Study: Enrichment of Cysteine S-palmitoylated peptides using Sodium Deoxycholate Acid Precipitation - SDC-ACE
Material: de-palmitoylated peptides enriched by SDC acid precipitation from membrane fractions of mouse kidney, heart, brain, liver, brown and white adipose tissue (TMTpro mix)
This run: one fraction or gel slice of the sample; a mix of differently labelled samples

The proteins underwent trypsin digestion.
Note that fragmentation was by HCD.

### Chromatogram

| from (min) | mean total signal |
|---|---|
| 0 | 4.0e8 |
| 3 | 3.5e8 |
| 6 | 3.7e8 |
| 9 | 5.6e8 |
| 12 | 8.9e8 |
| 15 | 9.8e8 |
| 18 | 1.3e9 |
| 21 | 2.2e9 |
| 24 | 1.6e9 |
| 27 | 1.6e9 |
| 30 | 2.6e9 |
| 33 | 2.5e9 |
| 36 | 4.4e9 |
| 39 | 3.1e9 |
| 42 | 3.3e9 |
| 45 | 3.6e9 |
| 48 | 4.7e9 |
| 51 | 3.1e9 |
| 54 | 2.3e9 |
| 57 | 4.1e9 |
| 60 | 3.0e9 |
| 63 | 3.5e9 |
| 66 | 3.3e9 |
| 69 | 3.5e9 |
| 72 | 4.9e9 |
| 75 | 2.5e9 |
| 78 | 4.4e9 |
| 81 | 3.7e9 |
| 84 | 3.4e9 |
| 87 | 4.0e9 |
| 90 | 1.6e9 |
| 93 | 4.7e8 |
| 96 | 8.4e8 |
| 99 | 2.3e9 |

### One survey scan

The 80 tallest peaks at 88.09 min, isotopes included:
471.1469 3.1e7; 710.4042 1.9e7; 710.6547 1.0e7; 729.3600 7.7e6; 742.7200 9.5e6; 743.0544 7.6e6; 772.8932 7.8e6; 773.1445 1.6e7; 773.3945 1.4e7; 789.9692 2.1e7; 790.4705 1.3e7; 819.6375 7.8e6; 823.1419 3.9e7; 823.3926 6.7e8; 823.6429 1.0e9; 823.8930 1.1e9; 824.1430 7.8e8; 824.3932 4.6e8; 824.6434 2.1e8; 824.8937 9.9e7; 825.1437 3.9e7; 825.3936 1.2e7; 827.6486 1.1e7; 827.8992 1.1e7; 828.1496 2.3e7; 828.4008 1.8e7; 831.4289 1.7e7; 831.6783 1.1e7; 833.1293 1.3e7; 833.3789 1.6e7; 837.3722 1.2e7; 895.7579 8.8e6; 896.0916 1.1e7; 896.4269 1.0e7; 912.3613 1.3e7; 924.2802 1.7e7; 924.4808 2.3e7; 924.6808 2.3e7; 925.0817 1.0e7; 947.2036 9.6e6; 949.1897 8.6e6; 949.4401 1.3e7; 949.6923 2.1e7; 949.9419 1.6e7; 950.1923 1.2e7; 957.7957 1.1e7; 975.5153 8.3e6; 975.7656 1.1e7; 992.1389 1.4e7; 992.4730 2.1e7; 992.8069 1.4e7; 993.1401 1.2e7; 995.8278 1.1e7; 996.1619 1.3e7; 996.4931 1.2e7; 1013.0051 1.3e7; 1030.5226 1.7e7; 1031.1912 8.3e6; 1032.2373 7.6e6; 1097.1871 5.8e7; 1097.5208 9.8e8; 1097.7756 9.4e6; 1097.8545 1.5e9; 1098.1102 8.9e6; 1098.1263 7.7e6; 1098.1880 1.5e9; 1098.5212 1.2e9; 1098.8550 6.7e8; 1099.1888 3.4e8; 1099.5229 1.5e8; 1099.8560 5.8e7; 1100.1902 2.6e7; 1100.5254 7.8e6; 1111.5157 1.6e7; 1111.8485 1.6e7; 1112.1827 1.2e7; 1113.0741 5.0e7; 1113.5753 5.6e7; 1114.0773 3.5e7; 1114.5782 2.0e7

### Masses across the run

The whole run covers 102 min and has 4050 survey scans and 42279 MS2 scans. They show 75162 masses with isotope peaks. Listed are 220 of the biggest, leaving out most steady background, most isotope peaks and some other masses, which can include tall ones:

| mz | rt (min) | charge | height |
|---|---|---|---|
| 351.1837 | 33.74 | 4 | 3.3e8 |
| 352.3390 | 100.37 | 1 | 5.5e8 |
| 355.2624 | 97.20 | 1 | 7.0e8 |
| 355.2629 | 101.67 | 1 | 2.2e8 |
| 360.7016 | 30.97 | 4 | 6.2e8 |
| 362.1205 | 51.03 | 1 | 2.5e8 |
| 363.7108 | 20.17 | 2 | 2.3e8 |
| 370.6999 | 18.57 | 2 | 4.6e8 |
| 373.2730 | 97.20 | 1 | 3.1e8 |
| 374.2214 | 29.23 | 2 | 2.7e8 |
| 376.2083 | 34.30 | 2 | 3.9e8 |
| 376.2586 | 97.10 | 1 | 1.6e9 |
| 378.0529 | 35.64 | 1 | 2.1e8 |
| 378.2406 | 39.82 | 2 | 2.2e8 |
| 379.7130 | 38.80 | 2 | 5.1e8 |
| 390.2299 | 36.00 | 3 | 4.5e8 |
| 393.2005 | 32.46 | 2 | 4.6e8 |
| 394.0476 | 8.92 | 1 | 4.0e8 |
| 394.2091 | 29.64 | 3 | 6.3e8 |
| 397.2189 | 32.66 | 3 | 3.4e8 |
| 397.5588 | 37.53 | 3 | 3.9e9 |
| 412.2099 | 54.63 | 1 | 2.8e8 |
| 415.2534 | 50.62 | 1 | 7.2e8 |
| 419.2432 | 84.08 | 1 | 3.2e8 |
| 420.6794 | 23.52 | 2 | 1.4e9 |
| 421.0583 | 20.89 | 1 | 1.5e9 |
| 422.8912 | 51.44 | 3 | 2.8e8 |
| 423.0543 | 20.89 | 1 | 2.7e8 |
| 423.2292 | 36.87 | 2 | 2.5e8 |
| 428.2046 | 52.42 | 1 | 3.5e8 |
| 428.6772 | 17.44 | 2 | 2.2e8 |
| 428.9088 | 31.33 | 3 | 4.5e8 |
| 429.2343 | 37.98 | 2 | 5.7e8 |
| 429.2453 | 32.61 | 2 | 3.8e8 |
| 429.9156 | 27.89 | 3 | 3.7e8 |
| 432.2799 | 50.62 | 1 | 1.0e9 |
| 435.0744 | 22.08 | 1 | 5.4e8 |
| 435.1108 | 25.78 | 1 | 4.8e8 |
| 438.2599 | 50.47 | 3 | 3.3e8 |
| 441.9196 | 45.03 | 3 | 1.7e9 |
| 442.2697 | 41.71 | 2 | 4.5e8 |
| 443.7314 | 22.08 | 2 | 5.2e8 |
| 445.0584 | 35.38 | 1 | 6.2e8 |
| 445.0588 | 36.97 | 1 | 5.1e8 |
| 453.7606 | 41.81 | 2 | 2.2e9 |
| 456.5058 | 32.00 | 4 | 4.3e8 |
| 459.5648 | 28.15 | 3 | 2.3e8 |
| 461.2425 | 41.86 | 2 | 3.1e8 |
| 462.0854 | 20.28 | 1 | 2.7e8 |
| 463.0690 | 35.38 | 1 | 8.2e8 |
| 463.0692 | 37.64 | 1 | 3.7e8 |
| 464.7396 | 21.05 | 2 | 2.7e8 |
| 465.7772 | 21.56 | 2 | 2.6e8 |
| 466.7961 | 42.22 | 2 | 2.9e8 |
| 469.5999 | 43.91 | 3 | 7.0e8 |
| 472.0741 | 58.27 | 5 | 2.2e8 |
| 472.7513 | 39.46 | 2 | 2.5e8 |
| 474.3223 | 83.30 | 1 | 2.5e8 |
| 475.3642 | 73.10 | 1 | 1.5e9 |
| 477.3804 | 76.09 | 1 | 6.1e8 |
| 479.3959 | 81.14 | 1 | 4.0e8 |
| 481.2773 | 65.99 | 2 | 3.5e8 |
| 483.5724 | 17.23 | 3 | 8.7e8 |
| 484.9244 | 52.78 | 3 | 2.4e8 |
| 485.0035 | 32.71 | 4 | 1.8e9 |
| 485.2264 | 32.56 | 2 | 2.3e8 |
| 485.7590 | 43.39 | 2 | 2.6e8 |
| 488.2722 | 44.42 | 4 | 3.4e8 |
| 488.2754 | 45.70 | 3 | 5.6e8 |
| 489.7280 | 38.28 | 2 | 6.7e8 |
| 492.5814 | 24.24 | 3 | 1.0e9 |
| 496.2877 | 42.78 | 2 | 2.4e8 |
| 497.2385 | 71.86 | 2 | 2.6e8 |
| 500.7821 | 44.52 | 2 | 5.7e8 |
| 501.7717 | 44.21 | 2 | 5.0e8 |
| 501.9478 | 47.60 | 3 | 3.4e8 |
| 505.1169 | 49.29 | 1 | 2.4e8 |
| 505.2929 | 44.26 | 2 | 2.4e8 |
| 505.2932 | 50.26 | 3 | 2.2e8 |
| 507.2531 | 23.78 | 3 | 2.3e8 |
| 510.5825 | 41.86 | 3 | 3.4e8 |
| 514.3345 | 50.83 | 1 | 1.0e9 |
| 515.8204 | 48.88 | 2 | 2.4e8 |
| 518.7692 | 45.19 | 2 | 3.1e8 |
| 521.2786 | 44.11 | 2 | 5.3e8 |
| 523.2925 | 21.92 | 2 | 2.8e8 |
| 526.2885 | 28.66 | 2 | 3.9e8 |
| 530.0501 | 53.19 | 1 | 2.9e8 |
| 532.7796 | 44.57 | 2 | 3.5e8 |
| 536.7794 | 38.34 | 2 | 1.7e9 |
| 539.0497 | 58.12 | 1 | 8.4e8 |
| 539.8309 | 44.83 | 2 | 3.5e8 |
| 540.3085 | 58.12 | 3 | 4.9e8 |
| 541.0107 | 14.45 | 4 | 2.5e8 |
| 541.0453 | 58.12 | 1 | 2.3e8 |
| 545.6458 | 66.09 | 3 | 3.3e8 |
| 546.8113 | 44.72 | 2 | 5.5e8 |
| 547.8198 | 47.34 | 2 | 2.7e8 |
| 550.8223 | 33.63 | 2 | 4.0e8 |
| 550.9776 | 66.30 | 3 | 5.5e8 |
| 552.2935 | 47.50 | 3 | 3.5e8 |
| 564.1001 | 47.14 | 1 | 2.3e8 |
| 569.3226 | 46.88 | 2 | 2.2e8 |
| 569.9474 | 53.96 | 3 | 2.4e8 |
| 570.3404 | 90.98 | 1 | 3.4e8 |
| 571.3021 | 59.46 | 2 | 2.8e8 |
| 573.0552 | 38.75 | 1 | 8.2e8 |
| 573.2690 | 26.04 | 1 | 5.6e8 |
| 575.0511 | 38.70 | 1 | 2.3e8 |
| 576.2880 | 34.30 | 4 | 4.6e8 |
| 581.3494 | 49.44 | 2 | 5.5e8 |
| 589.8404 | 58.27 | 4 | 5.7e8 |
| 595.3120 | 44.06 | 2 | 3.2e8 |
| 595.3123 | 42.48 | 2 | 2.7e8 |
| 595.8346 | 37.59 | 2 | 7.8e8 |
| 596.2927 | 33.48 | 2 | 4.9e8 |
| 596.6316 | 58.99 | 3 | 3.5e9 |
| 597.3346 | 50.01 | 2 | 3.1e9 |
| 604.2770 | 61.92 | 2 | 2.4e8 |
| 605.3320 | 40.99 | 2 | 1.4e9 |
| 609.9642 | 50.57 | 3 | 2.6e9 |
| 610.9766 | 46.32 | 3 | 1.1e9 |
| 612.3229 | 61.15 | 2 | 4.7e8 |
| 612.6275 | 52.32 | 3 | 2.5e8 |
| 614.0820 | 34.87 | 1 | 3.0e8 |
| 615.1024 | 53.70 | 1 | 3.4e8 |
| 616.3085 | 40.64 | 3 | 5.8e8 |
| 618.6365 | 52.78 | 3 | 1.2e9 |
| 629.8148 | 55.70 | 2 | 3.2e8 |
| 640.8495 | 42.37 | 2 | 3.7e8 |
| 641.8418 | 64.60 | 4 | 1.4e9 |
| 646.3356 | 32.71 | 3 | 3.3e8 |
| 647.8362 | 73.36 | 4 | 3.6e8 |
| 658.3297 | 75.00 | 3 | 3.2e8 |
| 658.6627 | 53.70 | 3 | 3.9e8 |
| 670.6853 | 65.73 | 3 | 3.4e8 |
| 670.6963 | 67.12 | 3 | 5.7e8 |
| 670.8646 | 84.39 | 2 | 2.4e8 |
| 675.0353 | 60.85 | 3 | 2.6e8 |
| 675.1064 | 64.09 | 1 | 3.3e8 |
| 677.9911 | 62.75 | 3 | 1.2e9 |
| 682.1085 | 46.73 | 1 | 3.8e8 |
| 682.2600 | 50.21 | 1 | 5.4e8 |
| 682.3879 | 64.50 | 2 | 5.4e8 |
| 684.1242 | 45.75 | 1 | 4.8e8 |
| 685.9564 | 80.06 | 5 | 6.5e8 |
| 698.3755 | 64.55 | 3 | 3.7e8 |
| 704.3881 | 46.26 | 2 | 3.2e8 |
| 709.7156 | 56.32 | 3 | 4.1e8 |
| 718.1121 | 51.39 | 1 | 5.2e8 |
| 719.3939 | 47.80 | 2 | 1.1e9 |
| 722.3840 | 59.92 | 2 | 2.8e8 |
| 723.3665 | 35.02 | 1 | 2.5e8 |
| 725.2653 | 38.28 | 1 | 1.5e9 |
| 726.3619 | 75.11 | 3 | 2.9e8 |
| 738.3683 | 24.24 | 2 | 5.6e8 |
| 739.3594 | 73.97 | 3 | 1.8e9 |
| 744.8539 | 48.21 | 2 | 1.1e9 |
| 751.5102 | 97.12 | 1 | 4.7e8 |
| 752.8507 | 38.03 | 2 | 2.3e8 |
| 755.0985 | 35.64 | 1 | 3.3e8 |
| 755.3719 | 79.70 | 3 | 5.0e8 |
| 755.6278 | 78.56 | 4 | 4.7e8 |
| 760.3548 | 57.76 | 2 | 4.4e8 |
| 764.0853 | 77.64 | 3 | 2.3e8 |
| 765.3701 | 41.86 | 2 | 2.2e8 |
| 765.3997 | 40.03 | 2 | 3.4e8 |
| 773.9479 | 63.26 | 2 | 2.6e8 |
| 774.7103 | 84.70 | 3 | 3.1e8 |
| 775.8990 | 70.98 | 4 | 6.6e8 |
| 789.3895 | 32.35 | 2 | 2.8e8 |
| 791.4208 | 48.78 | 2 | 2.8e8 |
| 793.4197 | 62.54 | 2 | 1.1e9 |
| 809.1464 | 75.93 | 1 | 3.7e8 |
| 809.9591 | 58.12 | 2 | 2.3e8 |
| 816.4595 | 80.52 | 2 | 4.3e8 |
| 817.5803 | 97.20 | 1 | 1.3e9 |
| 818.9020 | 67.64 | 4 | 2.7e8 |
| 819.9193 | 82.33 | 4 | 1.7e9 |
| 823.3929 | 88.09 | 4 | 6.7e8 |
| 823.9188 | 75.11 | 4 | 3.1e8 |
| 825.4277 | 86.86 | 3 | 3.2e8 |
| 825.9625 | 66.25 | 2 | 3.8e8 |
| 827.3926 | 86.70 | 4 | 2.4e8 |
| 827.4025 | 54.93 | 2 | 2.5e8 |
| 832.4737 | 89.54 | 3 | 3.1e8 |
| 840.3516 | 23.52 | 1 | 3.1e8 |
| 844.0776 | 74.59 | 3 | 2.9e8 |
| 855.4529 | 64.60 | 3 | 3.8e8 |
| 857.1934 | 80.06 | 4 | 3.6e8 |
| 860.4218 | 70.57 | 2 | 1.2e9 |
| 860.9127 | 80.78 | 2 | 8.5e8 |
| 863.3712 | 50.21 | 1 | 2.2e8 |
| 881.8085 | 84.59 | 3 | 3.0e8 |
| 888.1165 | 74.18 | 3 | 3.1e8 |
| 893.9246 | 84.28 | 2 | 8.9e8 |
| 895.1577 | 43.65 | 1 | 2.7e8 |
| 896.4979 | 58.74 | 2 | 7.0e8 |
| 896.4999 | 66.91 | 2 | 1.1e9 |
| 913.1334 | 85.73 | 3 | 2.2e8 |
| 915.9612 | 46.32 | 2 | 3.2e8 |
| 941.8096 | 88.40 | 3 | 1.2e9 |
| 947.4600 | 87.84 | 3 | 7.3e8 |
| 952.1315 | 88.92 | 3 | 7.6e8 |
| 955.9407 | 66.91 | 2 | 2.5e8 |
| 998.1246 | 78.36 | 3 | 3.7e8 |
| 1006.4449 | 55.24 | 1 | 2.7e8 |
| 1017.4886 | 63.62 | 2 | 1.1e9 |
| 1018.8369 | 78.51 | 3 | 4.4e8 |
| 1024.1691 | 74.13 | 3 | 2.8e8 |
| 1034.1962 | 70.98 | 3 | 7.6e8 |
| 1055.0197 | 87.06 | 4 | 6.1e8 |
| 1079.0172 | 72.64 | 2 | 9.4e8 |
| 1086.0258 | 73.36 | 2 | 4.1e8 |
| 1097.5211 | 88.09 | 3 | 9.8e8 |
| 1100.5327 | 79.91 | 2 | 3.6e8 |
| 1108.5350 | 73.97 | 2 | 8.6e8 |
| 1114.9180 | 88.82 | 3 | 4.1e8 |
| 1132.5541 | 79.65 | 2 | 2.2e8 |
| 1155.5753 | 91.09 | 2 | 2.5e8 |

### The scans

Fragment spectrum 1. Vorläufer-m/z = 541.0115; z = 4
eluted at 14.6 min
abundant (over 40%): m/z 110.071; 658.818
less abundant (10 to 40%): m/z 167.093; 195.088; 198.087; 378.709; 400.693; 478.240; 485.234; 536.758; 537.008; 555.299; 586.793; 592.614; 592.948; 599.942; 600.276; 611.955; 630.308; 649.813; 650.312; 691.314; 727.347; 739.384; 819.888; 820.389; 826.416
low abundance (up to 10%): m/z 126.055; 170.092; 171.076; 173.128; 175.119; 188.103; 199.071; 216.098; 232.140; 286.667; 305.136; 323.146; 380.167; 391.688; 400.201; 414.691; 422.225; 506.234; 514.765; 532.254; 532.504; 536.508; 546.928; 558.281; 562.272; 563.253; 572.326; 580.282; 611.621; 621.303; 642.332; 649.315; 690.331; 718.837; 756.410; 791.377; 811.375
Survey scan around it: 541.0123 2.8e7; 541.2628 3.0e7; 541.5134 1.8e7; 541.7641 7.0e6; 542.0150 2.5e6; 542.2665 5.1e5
Hits:
1. QSLGHGQHGSGSGQSPSPSRGR [99%]
Source protein: Hornerin (HRNR, Q86YZ3, Homo sapiens), a common contaminant
Assigned peaks: 110.07 imm(H); 167.09 int GH-CO; 175.12 y(1); 188.10 a(2); 195.09 int GH; 198.09 b(2)-H2O; 199.07 b(2)-NH3; 216.10 b(2); 232.14 y(2); 286.67 y(5)++; 323.15 int HGQ; 378.71 y(7)++; 380.17 int GHGQ; 414.69 b(8)-NH3++; 422.23 y(8)++; 485.23 y(15)+++; 506.23 b(5)-NH3; 514.77 y(10)++; 536.51 prec-H2O++++; 536.76 prec-NH3++++; 537.01 prec-NH3++++ iso1; 546.93 y(17)+++; 555.30 y(5)-NH3; 558.28 y(11)++; 562.27 b(6)-H2O; 563.25 b(6)-NH3; 572.33 y(5); 580.28 b(6); 586.79 y(12)++; 592.61 y(18)+++; 592.95 y(18)+++ iso1; 611.62 y(19)+++; 611.96 y(19)+++ iso1; 621.30 y(13)-H2O++; 630.31 y(13)++; 642.33 y(6)-NH3; 649.32 y(20)+++; 649.81 y(14)-H2O++; 650.31 y(14)-H2O++ iso1; 658.82 y(14)++; 690.33 b(7)-H2O; 691.31 b(7)-NH3; 718.84 y(15)-NH3++; 727.35 y(15)++; 739.38 y(7)-NH3; 756.41 y(7); 791.38 y(16)++; 811.38 y(17)-NH3++; 819.89 y(17)++; 820.39 y(17)++ iso1; 826.42 y(8)-NH3

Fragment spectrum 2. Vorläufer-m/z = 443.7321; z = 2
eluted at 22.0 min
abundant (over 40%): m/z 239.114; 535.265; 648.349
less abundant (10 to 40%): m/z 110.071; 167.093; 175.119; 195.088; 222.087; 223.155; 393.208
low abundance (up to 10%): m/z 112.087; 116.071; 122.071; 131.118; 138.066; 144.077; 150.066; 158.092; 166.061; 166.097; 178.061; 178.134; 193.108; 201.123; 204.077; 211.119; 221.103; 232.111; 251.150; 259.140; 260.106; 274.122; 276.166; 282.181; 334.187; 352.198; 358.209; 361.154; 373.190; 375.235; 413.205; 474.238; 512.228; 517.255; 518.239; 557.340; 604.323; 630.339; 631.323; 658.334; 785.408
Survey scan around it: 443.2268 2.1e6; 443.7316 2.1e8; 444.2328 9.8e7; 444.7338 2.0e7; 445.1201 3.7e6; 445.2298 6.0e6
Hits:
1. THIC[Carbamidomethyl]VTR [99%]
Source protein: Long-chain specific acyl-CoA dehydrogenase, mitochondrial (Acadl, P51174)
Assigned peaks: 110.07 imm(H); 112.09 imm(R-NH3); 158.09 y(1)-NH3; 175.12 y(1); 201.12 int VT; 211.12 a(2); 221.10 b(2)-H2O; 223.16 int HI-CO; 232.11 int C[Carbamidomethyl]V-CO; 239.11 b(2); 251.15 int HI; 259.14 y(2)-NH3; 260.11 int C[Carbamidomethyl]V; 274.12 int IC[Carbamidomethyl]; 276.17 y(2); 334.19 b(3)-H2O; 352.20 b(3); 358.21 y(3)-NH3; 361.15 int C[Carbamidomethyl]VT; 373.19 int IC[Carbamidomethyl]V; 375.24 y(3); 393.21 y(6)++; 474.24 int IC[Carbamidomethyl]VT; 512.23 b(4); 517.26 y(4)-H2O; 518.24 y(4)-NH3; 535.27 y(4); 630.34 y(5)-H2O; 631.32 y(5)-NH3; 648.35 y(5); 785.41 y(6)

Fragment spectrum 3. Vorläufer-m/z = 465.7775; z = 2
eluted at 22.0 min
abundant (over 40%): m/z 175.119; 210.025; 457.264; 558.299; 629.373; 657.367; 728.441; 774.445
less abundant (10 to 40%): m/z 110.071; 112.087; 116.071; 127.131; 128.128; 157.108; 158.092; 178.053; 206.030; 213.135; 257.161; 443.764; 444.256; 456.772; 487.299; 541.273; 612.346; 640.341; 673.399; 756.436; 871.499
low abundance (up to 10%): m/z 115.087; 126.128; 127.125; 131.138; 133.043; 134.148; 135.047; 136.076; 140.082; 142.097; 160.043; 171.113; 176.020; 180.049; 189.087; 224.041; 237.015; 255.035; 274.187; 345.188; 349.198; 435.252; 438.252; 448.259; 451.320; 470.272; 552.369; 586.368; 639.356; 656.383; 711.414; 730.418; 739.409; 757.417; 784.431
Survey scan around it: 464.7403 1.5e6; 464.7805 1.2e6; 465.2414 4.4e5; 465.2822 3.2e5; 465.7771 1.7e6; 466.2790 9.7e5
Hits:
1. RTSVNVVR [99%]
Source protein: Carbamoyl-phosphate synthase [ammonia], mitochondrial (Cps1, Q8C196)
Assigned peaks: 112.09 imm(R-NH3); 157.11 y(1)-H2O; 158.09 y(1)-NH3; 175.12 y(1); 189.09 int TS; 257.16 y(2)-NH3; 274.19 y(2); 345.19 b(3); 444.26 b(4); 456.77 prec-H2O++; 457.26 prec-NH3++; 470.27 y(4)-NH3; 487.30 y(4); 541.27 b(5)-NH3; 558.30 b(5); 586.37 y(5); 629.37 a(6); 639.36 b(6)-H2O; 640.34 b(6)-NH3; 657.37 b(6); 673.40 y(6); 728.44 a(7); 739.41 b(7)-NH3; 756.44 b(7); 757.42 y(7)-NH3; 774.45 y(7)

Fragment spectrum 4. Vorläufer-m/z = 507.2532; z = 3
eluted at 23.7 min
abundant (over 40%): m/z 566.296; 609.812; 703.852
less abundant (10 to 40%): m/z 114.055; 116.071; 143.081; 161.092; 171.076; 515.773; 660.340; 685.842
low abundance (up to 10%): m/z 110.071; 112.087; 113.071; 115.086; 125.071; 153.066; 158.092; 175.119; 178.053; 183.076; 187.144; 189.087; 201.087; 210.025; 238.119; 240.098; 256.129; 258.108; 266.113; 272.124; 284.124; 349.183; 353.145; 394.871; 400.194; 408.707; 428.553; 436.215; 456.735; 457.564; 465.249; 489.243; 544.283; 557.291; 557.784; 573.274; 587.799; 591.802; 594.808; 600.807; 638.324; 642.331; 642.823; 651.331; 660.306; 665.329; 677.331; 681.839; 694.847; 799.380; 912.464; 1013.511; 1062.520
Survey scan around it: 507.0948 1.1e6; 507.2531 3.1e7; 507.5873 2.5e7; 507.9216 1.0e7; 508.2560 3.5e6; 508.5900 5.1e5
Hits:
1. [Acetyl]-ASTSTTIRSHSSSR [99%]
Source protein: Keratin, type II cytoskeletal 6A (KRT6A, P02538, Homo sapiens) (or a close relative), a common contaminant
Assigned peaks: 110.07 imm(H); 112.09 imm(R-NH3); 114.06 b(1); 158.09 y(1)-NH3; 161.09 int ST-CO; 171.08 int ST-H2O; 175.12 y(1); 183.08 b(2)-H2O; 189.09 int ST; 201.09 b(2); 284.12 b(3)-H2O; 349.18 y(3); 400.19 y(7)-NH3++; 408.71 y(7)++; 436.22 y(4); 456.74 y(8)-NH3++; 465.25 y(8)++; 515.77 y(9)++; 557.29 y(10)-H2O++; 557.78 y(10)-NH3++; 566.30 y(10)++; 573.27 y(5); 600.81 y(11)-H2O++; 609.81 y(11)++; 651.33 y(12)-H2O++; 660.31 y(6); 660.34 y(12)++; 694.85 y(13)-H2O++; 703.85 y(13)++; 799.38 y(7)-NH3; 912.46 y(8)-NH3; 1013.51 y(9)-NH3

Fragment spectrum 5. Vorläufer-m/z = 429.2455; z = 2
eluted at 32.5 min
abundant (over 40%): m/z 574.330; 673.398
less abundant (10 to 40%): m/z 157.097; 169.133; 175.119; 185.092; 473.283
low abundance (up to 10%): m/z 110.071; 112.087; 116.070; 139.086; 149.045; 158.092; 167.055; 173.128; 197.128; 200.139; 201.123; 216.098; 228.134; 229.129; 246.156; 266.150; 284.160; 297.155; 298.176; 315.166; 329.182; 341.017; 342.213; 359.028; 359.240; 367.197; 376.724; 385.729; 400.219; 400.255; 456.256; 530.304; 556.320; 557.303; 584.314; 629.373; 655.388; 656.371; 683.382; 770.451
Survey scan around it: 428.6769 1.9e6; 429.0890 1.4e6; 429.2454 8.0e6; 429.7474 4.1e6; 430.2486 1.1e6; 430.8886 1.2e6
Hits:
1. SPVTNIAR [99%]
Source protein: AP-2 complex subunit mu (Ap2m1, P84091)
Assigned peaks: 112.09 imm(R-NH3); 157.10 a(2); 158.09 y(1)-NH3; 169.13 int PV-CO; 173.13 int VT-CO; 175.12 y(1); 185.09 b(2); 197.13 int PV; 200.14 int NI-CO; 201.12 int VT; 216.10 int TN; 228.13 int NI; 229.13 y(2)-NH3; 246.16 y(2); 266.15 b(3)-H2O; 284.16 b(3); 297.16 int VTN-H2O; 298.18 int PVT; 315.17 int VTN; 329.18 int TNI; 342.21 y(3)-NH3; 359.24 y(3); 367.20 b(4)-H2O; 376.72 y(7)-H2O++; 385.73 y(7)++; 400.22 int TNIA; 456.26 y(4)-NH3; 473.28 y(4); 556.32 y(5)-H2O; 557.30 y(5)-NH3; 574.33 y(5); 655.39 y(6)-H2O; 656.37 y(6)-NH3; 673.40 y(6); 770.45 y(7)

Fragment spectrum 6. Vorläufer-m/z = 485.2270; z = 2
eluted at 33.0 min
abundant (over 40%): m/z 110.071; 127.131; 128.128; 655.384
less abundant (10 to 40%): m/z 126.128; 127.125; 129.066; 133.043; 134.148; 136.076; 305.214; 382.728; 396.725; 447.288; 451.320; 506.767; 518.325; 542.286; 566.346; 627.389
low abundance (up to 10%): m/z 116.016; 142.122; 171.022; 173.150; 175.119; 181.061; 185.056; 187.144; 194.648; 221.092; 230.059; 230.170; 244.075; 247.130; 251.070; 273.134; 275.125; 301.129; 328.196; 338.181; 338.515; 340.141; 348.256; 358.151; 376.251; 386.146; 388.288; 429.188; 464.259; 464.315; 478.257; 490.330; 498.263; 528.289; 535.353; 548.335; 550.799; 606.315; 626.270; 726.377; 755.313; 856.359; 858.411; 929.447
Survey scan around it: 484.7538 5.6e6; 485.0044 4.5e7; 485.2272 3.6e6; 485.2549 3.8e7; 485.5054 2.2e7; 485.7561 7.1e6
Hits:
1. LTEGC[Carbamidomethyl]SFR [90%]
Source protein: Small ribosomal subunit protein eS27 (Rps27, Q6ZWU9) (or a close relative)
Assigned peaks: 133.04 imm(C(cam)); 175.12 y(1); 187.14 a(2); 626.27 y(5); 755.31 y(6); 856.36 y(7)

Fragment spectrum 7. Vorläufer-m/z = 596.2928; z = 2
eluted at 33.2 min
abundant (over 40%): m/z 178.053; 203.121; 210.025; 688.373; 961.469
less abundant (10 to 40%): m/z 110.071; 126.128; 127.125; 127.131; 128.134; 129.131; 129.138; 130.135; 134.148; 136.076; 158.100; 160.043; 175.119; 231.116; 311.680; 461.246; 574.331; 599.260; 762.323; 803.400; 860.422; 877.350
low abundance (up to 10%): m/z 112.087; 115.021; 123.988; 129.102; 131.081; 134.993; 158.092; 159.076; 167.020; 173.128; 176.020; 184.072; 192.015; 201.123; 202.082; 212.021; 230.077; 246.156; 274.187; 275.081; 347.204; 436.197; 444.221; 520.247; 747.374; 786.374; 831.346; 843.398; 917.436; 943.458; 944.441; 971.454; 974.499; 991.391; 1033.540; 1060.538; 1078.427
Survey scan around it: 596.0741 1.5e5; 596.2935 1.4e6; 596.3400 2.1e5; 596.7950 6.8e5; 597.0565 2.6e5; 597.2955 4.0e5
Hits:
1. MVTGDNINTAR [99%]
Source protein: Plasma membrane calcium-transporting ATPase 2 (Atp2b2, Q9R0K7) (or a close relative)
Assigned peaks: 112.09 imm(R-NH3); 131.08 int TG-CO; 158.09 y(1)-NH3; 159.08 int TG; 173.13 int VT-CO; 175.12 y(1); 201.12 int VT; 202.08 int DN-CO; 203.12 a(2); 230.08 int DN; 231.12 b(2); 246.16 y(2); 347.20 y(3); 444.22 y(4)-NH3; 461.25 y(4); 574.33 y(5); 688.37 y(6); 786.37 y(7)-NH3; 803.40 y(7); 843.40 y(8)-NH3; 860.42 y(8); 943.46 y(9)-H2O; 944.44 y(9)-NH3; 961.47 y(9); 1060.54 y(10)

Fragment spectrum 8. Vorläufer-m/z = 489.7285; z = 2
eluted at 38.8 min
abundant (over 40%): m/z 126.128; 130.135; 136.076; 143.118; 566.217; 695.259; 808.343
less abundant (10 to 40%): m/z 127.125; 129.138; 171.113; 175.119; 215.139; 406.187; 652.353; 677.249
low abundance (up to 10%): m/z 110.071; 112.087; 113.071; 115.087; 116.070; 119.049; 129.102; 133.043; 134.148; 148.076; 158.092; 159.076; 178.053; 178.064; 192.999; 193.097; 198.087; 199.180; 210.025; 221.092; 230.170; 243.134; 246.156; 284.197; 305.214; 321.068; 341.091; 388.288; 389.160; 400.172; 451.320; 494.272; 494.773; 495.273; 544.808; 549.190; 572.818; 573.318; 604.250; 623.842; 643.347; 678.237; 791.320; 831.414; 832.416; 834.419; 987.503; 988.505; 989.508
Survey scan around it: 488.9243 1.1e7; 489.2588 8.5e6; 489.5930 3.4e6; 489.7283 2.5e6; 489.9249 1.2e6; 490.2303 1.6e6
Hits:
1. GLLEC[Carbamidomethyl]C[Carbamidomethyl]AR [99%]
Source protein: Myelin proteolipid protein (Plp1, P60202)
Assigned peaks: 112.09 imm(R-NH3); 133.04 imm(C(cam)); 143.12 a(2); 158.09 y(1)-NH3; 171.11 b(2); 175.12 y(1); 215.14 int LE-CO; 243.13 int LE; 246.16 y(2); 284.20 b(3); 321.07 int C[Carbamidomethyl]C[Carbamidomethyl]; 389.16 y(3)-NH3; 406.19 y(3); 549.19 y(4)-NH3; 566.22 y(4); 677.25 y(5)-H2O; 678.24 y(5)-NH3; 695.26 y(5); 791.32 y(6)-NH3; 808.34 y(6)

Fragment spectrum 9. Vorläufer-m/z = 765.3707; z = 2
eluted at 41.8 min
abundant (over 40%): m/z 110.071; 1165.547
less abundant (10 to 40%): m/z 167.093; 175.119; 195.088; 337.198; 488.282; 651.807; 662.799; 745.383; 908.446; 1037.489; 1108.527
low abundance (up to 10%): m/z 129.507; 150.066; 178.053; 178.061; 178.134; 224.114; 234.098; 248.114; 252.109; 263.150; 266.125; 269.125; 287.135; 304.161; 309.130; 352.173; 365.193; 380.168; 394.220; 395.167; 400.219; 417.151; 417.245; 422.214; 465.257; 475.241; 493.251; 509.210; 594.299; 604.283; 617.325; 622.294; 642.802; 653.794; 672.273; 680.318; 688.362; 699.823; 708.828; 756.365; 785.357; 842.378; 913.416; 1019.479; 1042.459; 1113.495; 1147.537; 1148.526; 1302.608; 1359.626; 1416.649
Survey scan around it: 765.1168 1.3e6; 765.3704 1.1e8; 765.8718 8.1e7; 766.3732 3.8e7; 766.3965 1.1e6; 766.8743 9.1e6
Hits:
1. IGGHGAEYGAEALER [99%]
Source protein: Hemoglobin subunit alpha (Hba, P01942) (or a close relative)
Assigned peaks: 110.07 imm(H); 167.09 int GH-CO; 175.12 y(1); 195.09 int GH; 252.11 int GGH; 266.13 int HGA; 287.14 y(2)-NH3; 304.16 y(2); 309.13 int GGHG; 337.20 a(4); 365.19 b(4); 394.22 a(5); 395.17 int HGAE; 400.22 y(3)-NH3; 417.25 y(3); 422.21 b(5); 465.26 a(6); 475.24 b(6)-H2O; 488.28 y(4); 493.25 b(6); 594.30 a(7); 604.28 b(7)-H2O; 617.33 y(5); 622.29 b(7); 642.80 y(12)-H2O++; 651.81 y(12)++; 680.32 y(13)++; 688.36 y(6); 699.82 y(14)-H2O++; 708.83 y(14)++; 745.38 y(7); 756.37 prec-H2O++; 785.36 b(8); 842.38 b(9); 908.45 y(8); 913.42 b(10); 1019.48 y(9)-H2O; 1037.49 y(9); 1042.46 b(11); 1108.53 y(10); 1113.50 b(12); 1147.54 y(11)-H2O; 1148.53 y(11)-NH3; 1165.55 y(11); 1302.61 y(12); 1359.63 y(13); 1416.65 y(14)

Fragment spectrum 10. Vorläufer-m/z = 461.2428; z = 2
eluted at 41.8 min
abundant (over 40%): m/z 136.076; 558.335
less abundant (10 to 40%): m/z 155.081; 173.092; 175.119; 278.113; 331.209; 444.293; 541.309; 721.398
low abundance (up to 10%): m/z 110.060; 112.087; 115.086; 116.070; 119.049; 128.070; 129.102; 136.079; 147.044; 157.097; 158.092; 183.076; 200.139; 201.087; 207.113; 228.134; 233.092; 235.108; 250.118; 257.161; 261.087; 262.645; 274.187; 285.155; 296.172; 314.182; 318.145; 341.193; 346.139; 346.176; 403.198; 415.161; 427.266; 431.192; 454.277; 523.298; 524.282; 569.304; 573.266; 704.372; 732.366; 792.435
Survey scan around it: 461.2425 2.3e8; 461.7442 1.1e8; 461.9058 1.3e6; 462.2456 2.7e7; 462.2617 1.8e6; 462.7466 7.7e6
Hits:
1. EAYNLGVR [99%]
Source protein: Betaine--homocysteine S-methyltransferase 1 (Bhmt, O35490)
Assigned peaks: 112.09 imm(R-NH3); 129.10 int GV-CO; 136.08 imm(Y); 157.10 int GV; 158.09 y(1)-NH3; 173.09 a(2); 175.12 y(1); 183.08 b(2)-H2O; 200.14 int NL-CO; 201.09 b(2); 207.11 int AY-CO; 228.13 int NL; 235.11 int AY; 250.12 int YN-CO; 257.16 y(2)-NH3; 274.19 y(2); 278.11 int YN; 285.16 int NLG; 314.18 y(3)-NH3; 331.21 y(3); 346.14 b(3)-H2O; 427.27 y(4)-NH3; 444.29 y(4); 541.31 y(5)-NH3; 558.34 y(5); 573.27 b(5)-H2O; 704.37 y(6)-NH3; 721.40 y(6); 792.44 y(7)

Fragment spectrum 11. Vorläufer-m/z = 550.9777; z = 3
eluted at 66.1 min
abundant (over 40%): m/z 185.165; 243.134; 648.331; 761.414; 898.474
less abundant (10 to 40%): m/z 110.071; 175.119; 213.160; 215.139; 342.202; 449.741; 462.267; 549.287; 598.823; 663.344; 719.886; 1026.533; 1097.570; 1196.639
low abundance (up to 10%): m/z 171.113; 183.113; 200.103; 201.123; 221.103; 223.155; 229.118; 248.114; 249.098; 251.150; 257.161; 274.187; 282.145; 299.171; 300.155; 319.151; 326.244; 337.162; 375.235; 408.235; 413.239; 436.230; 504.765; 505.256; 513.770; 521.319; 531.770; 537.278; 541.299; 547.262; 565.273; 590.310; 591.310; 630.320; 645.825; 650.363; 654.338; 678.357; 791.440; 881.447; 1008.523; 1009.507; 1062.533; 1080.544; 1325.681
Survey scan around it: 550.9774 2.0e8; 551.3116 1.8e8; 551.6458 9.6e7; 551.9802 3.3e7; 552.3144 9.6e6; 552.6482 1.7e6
Hits:
1. LVLEVAQHLGESTVR [99%]
Source protein: ATP synthase F(1) complex catalytic subunit beta, mitochondrial (Atp5f1b, P56480)
Assigned peaks: 110.07 imm(H); 171.11 int VA; 175.12 y(1); 183.11 int TV-H2O; 185.17 a(2); 200.10 int AQ; 201.12 int TV; 213.16 b(2); 215.14 int LE-CO; 223.16 int HL-CO; 229.12 int EV; 243.13 int LE; 251.15 int HL; 257.16 y(2)-NH3; 274.19 y(2); 282.15 int EVA-H2O; 299.17 int VAQ; 300.16 int EVA; 326.24 b(3); 337.16 int AQH; 342.20 int VLE; 375.24 y(3); 413.24 int LEVA; 436.23 int VAQH; 449.74 y(8)++; 462.27 y(4); 504.77 y(9)-H2O++; 505.26 y(9)-NH3++; 513.77 y(9)++; 549.29 y(10)++; 590.31 y(11)-NH3++; 591.31 y(5); 598.82 y(11)++; 630.32 y(6)-H2O; 648.33 y(6); 654.34 y(12)-H2O++; 663.34 y(12)++; 719.89 y(13)++; 761.41 y(7); 881.45 y(8)-NH3; 898.47 y(8); 1008.52 y(9)-H2O; 1009.51 y(9)-NH3; 1026.53 y(9); 1080.54 y(10)-NH3; 1097.57 y(10); 1196.64 y(11); 1325.68 y(12)

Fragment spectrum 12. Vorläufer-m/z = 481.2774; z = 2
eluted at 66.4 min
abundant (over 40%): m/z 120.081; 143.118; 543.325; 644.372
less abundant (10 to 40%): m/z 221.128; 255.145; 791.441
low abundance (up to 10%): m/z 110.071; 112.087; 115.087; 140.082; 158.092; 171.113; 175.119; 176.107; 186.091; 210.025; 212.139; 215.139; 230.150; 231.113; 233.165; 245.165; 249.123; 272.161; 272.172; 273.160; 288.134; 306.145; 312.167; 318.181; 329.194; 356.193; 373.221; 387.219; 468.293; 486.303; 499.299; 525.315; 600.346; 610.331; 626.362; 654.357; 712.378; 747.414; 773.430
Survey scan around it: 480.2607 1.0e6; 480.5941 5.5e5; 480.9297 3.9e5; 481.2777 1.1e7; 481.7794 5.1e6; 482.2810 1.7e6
Hits:
1. GLFTGLTPR [99%]
Source protein: Mitochondrial carrier homolog 2 (Mtch2, Q791V5)
Assigned peaks: 112.09 imm(R-NH3); 120.08 imm(F); 143.12 a(2); 158.09 y(1)-NH3; 171.11 b(2); 175.12 y(1); 215.14 int LT; 221.13 int FT-CO; 231.11 int FT-H2O; 249.12 int FT; 255.15 y(2)-NH3; 272.16 int TGL; 272.17 y(2); 288.13 int FTG-H2O; 306.15 int FTG; 318.18 b(3); 356.19 y(3)-NH3; 373.22 y(3); 387.22 y(7)-H2O++; 468.29 y(4)-H2O; 486.30 y(4); 525.32 y(5)-H2O; 543.33 y(5); 626.36 y(6)-H2O; 644.37 y(6); 773.43 y(7)-H2O; 791.44 y(7)

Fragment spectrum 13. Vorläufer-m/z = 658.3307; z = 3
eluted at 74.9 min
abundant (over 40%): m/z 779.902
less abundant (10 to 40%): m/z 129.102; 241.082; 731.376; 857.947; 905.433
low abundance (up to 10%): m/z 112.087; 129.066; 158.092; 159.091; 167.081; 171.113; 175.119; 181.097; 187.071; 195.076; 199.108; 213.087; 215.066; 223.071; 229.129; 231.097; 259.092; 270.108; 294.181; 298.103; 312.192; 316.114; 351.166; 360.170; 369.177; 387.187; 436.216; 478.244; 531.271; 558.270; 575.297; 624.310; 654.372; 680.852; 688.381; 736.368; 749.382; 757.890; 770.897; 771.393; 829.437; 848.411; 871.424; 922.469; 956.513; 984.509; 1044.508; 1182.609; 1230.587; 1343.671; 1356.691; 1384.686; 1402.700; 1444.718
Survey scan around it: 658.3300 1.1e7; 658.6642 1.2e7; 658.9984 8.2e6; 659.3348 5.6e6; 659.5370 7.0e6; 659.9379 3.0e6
Hits:
1. EEGVPTLWRGC[Carbamidomethyl]IPTMAR [99%]
Source protein: Mitochondrial 2-oxoglutarate/malate carrier protein (Slc25a11, Q9CR62)
Assigned peaks: 112.09 imm(R-NH3); 158.09 y(1)-NH3; 159.09 imm(W); 171.11 int PT-CO; 175.12 y(1); 181.10 int PT-H2O; 187.07 int EG; 199.11 int PT; 229.13 y(2)-NH3; 231.10 a(2); 241.08 b(2)-H2O; 259.09 b(2); 294.18 int PTL-H2O; 298.10 b(3)-H2O; 312.19 int PTL; 316.11 b(3); 360.17 y(3)-NH3; 478.24 y(4); 531.27 y(9)++; 558.27 y(5)-NH3; 575.30 y(5); 624.31 y(10)++; 654.37 int PTLWR; 680.85 y(11)++; 688.38 y(6); 731.38 y(12)++; 770.90 y(13)-H2O++; 771.39 y(13)-NH3++; 779.90 y(13)++; 829.44 y(14)++; 848.41 y(7); 857.95 y(15)++; 905.43 y(8); 922.47 y(16)++; 1044.51 y(9)-NH3; 1230.59 y(10)-NH3; 1343.67 y(11)-NH3; 1444.72 y(12)-NH3

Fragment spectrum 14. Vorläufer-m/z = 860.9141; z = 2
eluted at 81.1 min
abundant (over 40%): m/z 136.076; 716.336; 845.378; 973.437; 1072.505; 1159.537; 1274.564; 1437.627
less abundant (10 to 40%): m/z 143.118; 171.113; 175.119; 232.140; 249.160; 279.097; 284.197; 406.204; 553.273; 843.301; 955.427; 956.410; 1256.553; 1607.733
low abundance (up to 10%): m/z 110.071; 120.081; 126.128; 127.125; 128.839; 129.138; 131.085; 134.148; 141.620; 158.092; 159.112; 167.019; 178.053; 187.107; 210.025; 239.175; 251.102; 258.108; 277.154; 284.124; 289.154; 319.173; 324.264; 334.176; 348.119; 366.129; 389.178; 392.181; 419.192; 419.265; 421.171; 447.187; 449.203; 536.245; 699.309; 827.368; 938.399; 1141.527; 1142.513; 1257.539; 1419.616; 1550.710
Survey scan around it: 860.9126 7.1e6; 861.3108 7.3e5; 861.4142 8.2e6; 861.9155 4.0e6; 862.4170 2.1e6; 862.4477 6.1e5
Hits:
1. IGLYDSVQEYFSSGR [99%]
Source protein: Mitochondrial brown fat uncoupling protein 1 (Ucp1, P12242)
Assigned peaks: 120.08 imm(F); 136.08 imm(Y); 143.12 a(2); 158.09 y(1)-NH3; 159.11 int SV-CO; 171.11 b(2); 175.12 y(1); 187.11 int SV; 232.14 y(2); 249.16 int LY-CO; 251.10 int YD-CO; 258.11 int QE; 277.15 int LY; 279.10 int YD; 284.20 b(3); 319.17 y(3); 334.18 int GLY; 348.12 int YDS-H2O; 366.13 int YDS; 389.18 y(4)-NH3; 392.18 int LYD; 406.20 y(4); 421.17 int QEY; 449.20 int GLYD; 536.25 y(5)-NH3; 553.27 y(5); 699.31 y(6)-NH3; 716.34 y(6); 827.37 y(7)-H2O; 845.38 y(7); 955.43 y(8)-H2O; 956.41 y(8)-NH3; 973.44 y(8); 1072.51 y(9); 1141.53 y(10)-H2O; 1142.51 y(10)-NH3; 1159.54 y(10); 1256.55 y(11)-H2O; 1257.54 y(11)-NH3; 1274.56 y(11); 1419.62 y(12)-H2O; 1437.63 y(12); 1550.71 y(13); 1607.73 y(14)

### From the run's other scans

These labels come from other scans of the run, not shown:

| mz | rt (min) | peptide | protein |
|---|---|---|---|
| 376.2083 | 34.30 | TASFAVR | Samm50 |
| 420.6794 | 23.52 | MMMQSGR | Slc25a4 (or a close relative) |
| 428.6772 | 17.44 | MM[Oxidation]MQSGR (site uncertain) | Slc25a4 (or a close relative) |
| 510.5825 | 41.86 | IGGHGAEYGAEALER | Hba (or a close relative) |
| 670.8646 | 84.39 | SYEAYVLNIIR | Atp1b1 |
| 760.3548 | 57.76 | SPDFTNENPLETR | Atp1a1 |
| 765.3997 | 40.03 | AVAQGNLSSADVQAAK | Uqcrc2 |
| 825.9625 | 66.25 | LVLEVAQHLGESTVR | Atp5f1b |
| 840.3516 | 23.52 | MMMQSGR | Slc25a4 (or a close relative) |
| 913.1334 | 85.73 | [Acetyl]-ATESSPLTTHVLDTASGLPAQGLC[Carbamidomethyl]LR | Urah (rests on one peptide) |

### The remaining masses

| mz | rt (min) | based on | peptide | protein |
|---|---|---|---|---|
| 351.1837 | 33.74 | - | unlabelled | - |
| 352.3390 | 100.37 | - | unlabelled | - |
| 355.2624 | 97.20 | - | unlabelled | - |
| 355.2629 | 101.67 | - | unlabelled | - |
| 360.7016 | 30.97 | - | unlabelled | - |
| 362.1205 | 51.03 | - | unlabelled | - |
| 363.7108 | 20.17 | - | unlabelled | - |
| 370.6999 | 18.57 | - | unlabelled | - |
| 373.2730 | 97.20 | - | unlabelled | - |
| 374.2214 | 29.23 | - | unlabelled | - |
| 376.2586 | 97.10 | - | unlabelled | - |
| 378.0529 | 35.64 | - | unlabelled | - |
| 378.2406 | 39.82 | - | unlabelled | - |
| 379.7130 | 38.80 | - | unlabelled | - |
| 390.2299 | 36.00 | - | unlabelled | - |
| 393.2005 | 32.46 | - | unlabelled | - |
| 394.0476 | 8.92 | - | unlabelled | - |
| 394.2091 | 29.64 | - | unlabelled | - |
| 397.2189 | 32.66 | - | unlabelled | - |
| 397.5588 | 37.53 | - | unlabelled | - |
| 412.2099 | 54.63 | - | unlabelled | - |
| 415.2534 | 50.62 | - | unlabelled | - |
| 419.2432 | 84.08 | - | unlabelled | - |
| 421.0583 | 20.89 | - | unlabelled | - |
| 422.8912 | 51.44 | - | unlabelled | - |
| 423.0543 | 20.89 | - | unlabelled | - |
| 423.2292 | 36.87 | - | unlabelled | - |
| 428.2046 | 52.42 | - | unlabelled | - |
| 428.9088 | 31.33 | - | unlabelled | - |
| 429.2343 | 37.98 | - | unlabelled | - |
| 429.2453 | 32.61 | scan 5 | SPVTNIAR | Ap2m1 |
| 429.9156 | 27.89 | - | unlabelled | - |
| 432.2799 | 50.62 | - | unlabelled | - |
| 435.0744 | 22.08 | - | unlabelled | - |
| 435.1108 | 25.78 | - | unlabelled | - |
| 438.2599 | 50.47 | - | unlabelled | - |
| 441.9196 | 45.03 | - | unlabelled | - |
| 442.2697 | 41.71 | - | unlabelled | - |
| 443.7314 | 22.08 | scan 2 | THIC[Carbamidomethyl]VTR | Acadl |
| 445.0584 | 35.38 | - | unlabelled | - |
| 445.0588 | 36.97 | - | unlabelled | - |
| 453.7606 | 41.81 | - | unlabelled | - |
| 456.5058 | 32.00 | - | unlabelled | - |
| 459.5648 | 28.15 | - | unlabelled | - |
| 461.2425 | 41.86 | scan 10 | EAYNLGVR | Bhmt |
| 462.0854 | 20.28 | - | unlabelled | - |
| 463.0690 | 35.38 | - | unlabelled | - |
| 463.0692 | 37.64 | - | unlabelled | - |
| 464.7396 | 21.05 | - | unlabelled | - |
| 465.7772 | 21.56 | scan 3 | RTSVNVVR | Cps1 |
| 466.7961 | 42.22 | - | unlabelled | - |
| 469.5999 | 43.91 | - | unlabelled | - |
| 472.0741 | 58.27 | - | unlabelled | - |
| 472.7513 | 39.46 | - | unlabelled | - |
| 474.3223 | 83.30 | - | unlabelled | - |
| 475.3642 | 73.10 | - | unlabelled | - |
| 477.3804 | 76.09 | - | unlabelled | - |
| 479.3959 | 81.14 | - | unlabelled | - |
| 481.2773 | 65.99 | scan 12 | GLFTGLTPR | Mtch2 |
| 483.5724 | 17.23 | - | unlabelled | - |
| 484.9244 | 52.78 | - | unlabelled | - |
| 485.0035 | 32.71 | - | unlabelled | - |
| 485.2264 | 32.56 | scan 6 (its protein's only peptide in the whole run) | LTEGC[Carbamidomethyl]SFR | Rps27 (or a close relative) (rests on one peptide) |
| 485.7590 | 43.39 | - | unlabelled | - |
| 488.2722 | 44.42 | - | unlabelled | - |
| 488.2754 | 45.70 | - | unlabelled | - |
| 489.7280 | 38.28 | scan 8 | GLLEC[Carbamidomethyl]C[Carbamidomethyl]AR | Plp1 |
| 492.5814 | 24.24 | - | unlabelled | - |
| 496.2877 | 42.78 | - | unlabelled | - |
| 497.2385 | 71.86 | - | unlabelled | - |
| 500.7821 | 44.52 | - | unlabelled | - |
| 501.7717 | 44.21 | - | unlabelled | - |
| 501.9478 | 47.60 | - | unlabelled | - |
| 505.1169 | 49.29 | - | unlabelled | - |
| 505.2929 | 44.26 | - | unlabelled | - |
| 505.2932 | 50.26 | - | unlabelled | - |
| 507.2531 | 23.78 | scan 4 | [Acetyl]-ASTSTTIRSHSSSR | KRT6A of Homo sapiens (or a close relative), a contaminant |
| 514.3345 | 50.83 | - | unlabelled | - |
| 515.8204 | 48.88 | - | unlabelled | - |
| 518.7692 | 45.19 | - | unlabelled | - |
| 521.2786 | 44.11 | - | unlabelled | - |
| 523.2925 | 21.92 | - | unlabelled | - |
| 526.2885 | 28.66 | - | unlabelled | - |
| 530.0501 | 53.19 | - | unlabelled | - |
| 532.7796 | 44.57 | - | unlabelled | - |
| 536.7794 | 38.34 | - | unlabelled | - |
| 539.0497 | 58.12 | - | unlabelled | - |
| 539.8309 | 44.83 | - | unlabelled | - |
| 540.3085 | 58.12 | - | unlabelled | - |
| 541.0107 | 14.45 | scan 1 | QSLGHGQHGSGSGQSPSPSRGR | HRNR of Homo sapiens, a contaminant |
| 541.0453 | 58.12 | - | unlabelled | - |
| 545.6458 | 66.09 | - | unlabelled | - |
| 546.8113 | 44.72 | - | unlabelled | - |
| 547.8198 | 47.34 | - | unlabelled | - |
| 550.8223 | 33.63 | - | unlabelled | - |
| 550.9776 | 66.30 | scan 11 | LVLEVAQHLGESTVR | Atp5f1b |
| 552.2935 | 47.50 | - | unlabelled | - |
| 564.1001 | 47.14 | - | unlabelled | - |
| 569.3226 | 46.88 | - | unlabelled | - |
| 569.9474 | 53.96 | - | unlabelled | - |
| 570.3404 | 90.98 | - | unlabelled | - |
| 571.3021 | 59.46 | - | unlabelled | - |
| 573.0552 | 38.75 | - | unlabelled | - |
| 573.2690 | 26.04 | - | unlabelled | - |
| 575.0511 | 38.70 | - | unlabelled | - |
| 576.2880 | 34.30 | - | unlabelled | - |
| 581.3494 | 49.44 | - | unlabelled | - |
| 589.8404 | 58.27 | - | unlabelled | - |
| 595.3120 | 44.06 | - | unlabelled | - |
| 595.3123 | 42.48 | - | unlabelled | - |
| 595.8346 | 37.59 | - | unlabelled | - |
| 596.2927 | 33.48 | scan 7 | MVTGDNINTAR | Atp2b2 (or a close relative) |
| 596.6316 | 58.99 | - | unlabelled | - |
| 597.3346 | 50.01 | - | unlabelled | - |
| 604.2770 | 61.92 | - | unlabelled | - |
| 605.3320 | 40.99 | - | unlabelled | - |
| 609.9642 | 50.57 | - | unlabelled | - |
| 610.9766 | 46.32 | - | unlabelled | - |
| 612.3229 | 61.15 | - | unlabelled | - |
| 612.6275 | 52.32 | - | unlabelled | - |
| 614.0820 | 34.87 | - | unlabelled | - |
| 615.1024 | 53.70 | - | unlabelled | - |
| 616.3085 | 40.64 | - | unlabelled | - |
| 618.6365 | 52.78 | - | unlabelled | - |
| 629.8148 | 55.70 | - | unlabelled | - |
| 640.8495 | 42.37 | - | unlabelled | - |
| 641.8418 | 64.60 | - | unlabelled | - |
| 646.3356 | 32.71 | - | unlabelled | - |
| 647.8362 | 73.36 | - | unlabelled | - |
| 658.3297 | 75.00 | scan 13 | EEGVPTLWRGC[Carbamidomethyl]IPTMAR | Slc25a11 |
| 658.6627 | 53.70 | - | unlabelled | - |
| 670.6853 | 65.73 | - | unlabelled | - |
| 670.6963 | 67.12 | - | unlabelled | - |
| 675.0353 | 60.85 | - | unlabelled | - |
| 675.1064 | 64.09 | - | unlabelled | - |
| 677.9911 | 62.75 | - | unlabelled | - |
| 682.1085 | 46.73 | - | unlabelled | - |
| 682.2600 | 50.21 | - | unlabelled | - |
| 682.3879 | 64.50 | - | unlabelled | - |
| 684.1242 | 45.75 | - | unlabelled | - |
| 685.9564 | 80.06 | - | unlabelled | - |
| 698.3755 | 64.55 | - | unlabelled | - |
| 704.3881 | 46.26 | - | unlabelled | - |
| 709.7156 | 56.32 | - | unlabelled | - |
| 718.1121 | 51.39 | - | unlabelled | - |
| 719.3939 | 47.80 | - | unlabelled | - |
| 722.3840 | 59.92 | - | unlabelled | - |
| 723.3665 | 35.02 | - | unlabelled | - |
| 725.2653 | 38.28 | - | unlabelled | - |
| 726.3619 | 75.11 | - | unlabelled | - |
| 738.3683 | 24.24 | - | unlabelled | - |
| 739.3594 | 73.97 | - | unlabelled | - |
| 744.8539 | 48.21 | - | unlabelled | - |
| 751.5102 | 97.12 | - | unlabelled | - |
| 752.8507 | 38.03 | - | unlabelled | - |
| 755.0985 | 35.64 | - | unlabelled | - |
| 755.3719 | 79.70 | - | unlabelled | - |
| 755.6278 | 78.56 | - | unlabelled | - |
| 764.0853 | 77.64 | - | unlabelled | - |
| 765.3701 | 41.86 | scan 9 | IGGHGAEYGAEALER | Hba (or a close relative) |
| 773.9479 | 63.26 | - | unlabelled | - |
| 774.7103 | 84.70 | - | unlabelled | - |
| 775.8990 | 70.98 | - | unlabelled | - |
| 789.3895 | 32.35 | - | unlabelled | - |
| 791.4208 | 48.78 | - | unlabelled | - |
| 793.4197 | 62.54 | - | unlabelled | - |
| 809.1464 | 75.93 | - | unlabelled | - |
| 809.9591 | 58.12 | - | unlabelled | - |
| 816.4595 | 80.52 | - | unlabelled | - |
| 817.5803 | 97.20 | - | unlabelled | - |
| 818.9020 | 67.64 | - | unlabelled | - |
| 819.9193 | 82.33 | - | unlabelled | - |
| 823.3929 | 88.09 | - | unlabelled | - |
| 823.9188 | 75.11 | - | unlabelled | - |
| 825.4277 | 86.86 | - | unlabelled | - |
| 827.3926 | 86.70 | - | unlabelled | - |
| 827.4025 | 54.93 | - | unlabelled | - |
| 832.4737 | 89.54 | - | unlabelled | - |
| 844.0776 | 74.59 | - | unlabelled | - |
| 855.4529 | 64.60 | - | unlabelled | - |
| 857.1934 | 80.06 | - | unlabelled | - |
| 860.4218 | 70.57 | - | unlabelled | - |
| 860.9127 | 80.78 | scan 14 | IGLYDSVQEYFSSGR | Ucp1 |
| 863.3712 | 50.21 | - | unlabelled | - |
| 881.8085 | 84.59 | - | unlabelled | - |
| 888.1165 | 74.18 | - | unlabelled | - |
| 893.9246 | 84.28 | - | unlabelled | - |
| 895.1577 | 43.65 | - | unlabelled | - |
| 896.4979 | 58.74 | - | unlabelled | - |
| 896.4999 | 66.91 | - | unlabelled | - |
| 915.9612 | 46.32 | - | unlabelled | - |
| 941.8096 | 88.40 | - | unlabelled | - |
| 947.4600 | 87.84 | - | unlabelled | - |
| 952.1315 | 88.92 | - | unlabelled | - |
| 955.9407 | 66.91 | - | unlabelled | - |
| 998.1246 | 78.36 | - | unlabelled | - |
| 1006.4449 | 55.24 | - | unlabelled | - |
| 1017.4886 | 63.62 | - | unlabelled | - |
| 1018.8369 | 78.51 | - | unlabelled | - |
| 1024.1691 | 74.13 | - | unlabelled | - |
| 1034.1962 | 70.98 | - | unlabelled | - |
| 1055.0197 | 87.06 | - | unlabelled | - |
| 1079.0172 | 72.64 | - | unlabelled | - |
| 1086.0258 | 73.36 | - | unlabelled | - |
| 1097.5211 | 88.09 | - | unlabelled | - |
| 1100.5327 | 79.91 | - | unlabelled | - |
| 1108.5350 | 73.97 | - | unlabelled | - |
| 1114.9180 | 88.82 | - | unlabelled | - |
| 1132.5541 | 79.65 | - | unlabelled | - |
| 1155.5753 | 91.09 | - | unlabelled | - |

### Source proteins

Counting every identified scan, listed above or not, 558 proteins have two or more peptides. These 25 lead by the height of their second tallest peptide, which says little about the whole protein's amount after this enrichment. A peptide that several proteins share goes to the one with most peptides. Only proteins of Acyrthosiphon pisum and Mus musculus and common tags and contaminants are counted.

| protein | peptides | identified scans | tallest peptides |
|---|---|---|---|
| ADP/ATP translocase 1 (Slc25a4, P48962) | 18 | 250 | 1.4e9 1.6e8 6.2e7 |
| Sodium/potassium-transporting ATPase subunit alpha-1 (Atp1a1, Q8VDN2) | 31 | 44 | 4.4e8 1.6e8 1.1e8 |
| Keratin, type I cytoskeletal 9 (KRT9, P35527, Homo sapiens), a common contaminant | 31 | 59 | 1.5e8 1.2e8 7.4e7 |
| ATP synthase F(1) complex catalytic subunit beta, mitochondrial (Atp5f1b, P56480) | 12 | 43 | 5.5e8 9.0e7 1.8e7 |
| D-dopachrome decarboxylase (Ddt, O35215) | 4 | 8 | 1.3e8 9.0e7 6.0e6 |
| Myelin proteolipid protein (Plp1, P60202) | 6 | 11 | 6.7e8 8.9e7 1.7e7 |
| Titin (Ttn, A2ASS6) | 83 | 115 | 1.4e8 8.3e7 2.7e7 |
| Albumin (Alb, P07724) | 11 | 26 | 1.6e8 7.7e7 1.9e7 |
| Mitochondrial carrier homolog 2 (Mtch2, Q791V5) | 6 | 9 | 3.5e8 7.2e7 7.5e6 |
| Hornerin (HRNR, Q86YZ3, Homo sapiens), a common contaminant | 85 | 223 | 2.5e8 7.0e7 3.3e7 |
| Eukaryotic initiation factor 4A-I (Eif4a1, P60843) (or a close relative) | 3 | 5 | 1.8e8 7.0e7 2.8e6 |
| Tubulin beta-4A chain (Tubb4a, Q9D6F9) | 10 | 28 | 7.7e7 6.7e7 5.0e7 |
| Ferritin light chain 1 (Ftl1, P29391) | 10 | 24 | 5.4e7 5.4e7 1.7e7 |
| Medium-chain specific acyl-CoA dehydrogenase, mitochondrial (Acadm, P45952) | 5 | 11 | 1.4e8 5.3e7 1.6e7 |
| Meprin A subunit beta (Mep1b, Q61847) | 6 | 10 | 1.2e8 5.3e7 6.4e6 |
| Long-chain fatty acid transport protein 2 (Slc27a2, O35488) | 8 | 15 | 5.3e7 4.7e7 1.8e7 |
| Pyruvate carboxylase, mitochondrial (Pc, Q05920) | 12 | 22 | 5.0e7 4.6e7 3.5e7 |
| Mitochondrial brown fat uncoupling protein 1 (Ucp1, P12242) | 7 | 18 | 8.5e8 4.4e7 1.8e7 |
| Myosin-6 (Myh6, Q02566) | 25 | 51 | 1.8e8 3.9e7 3.2e7 |
| Cytochrome b-c1 complex subunit Rieske, mitochondrial (Uqcrfs1, Q9CR68) | 7 | 11 | 1.7e8 3.9e7 3.8e7 |
| Basement membrane-specific heparan sulfate proteoglycan core protein (Hspg2, Q05793) | 10 | 19 | 5.1e7 3.7e7 8.3e6 |
| Cytochrome b-c1 complex subunit 1, mitochondrial (Uqcrc1, Q9CZ13) | 17 | 29 | 1.7e8 3.5e7 1.7e7 |
| Isocitrate dehydrogenase [NADP], mitochondrial (Idh2, P54071) | 6 | 10 | 4.0e7 3.5e7 2.1e7 |
| Sarcoplasmic/endoplasmic reticulum calcium ATPase 2 (Atp2a2, O55143) | 28 | 45 | 9.1e7 3.4e7 2.6e7 |
| Actin, cytoplasmic 1 (Actb, P60710) | 16 | 26 | 8.5e7 3.2e7 2.7e7 |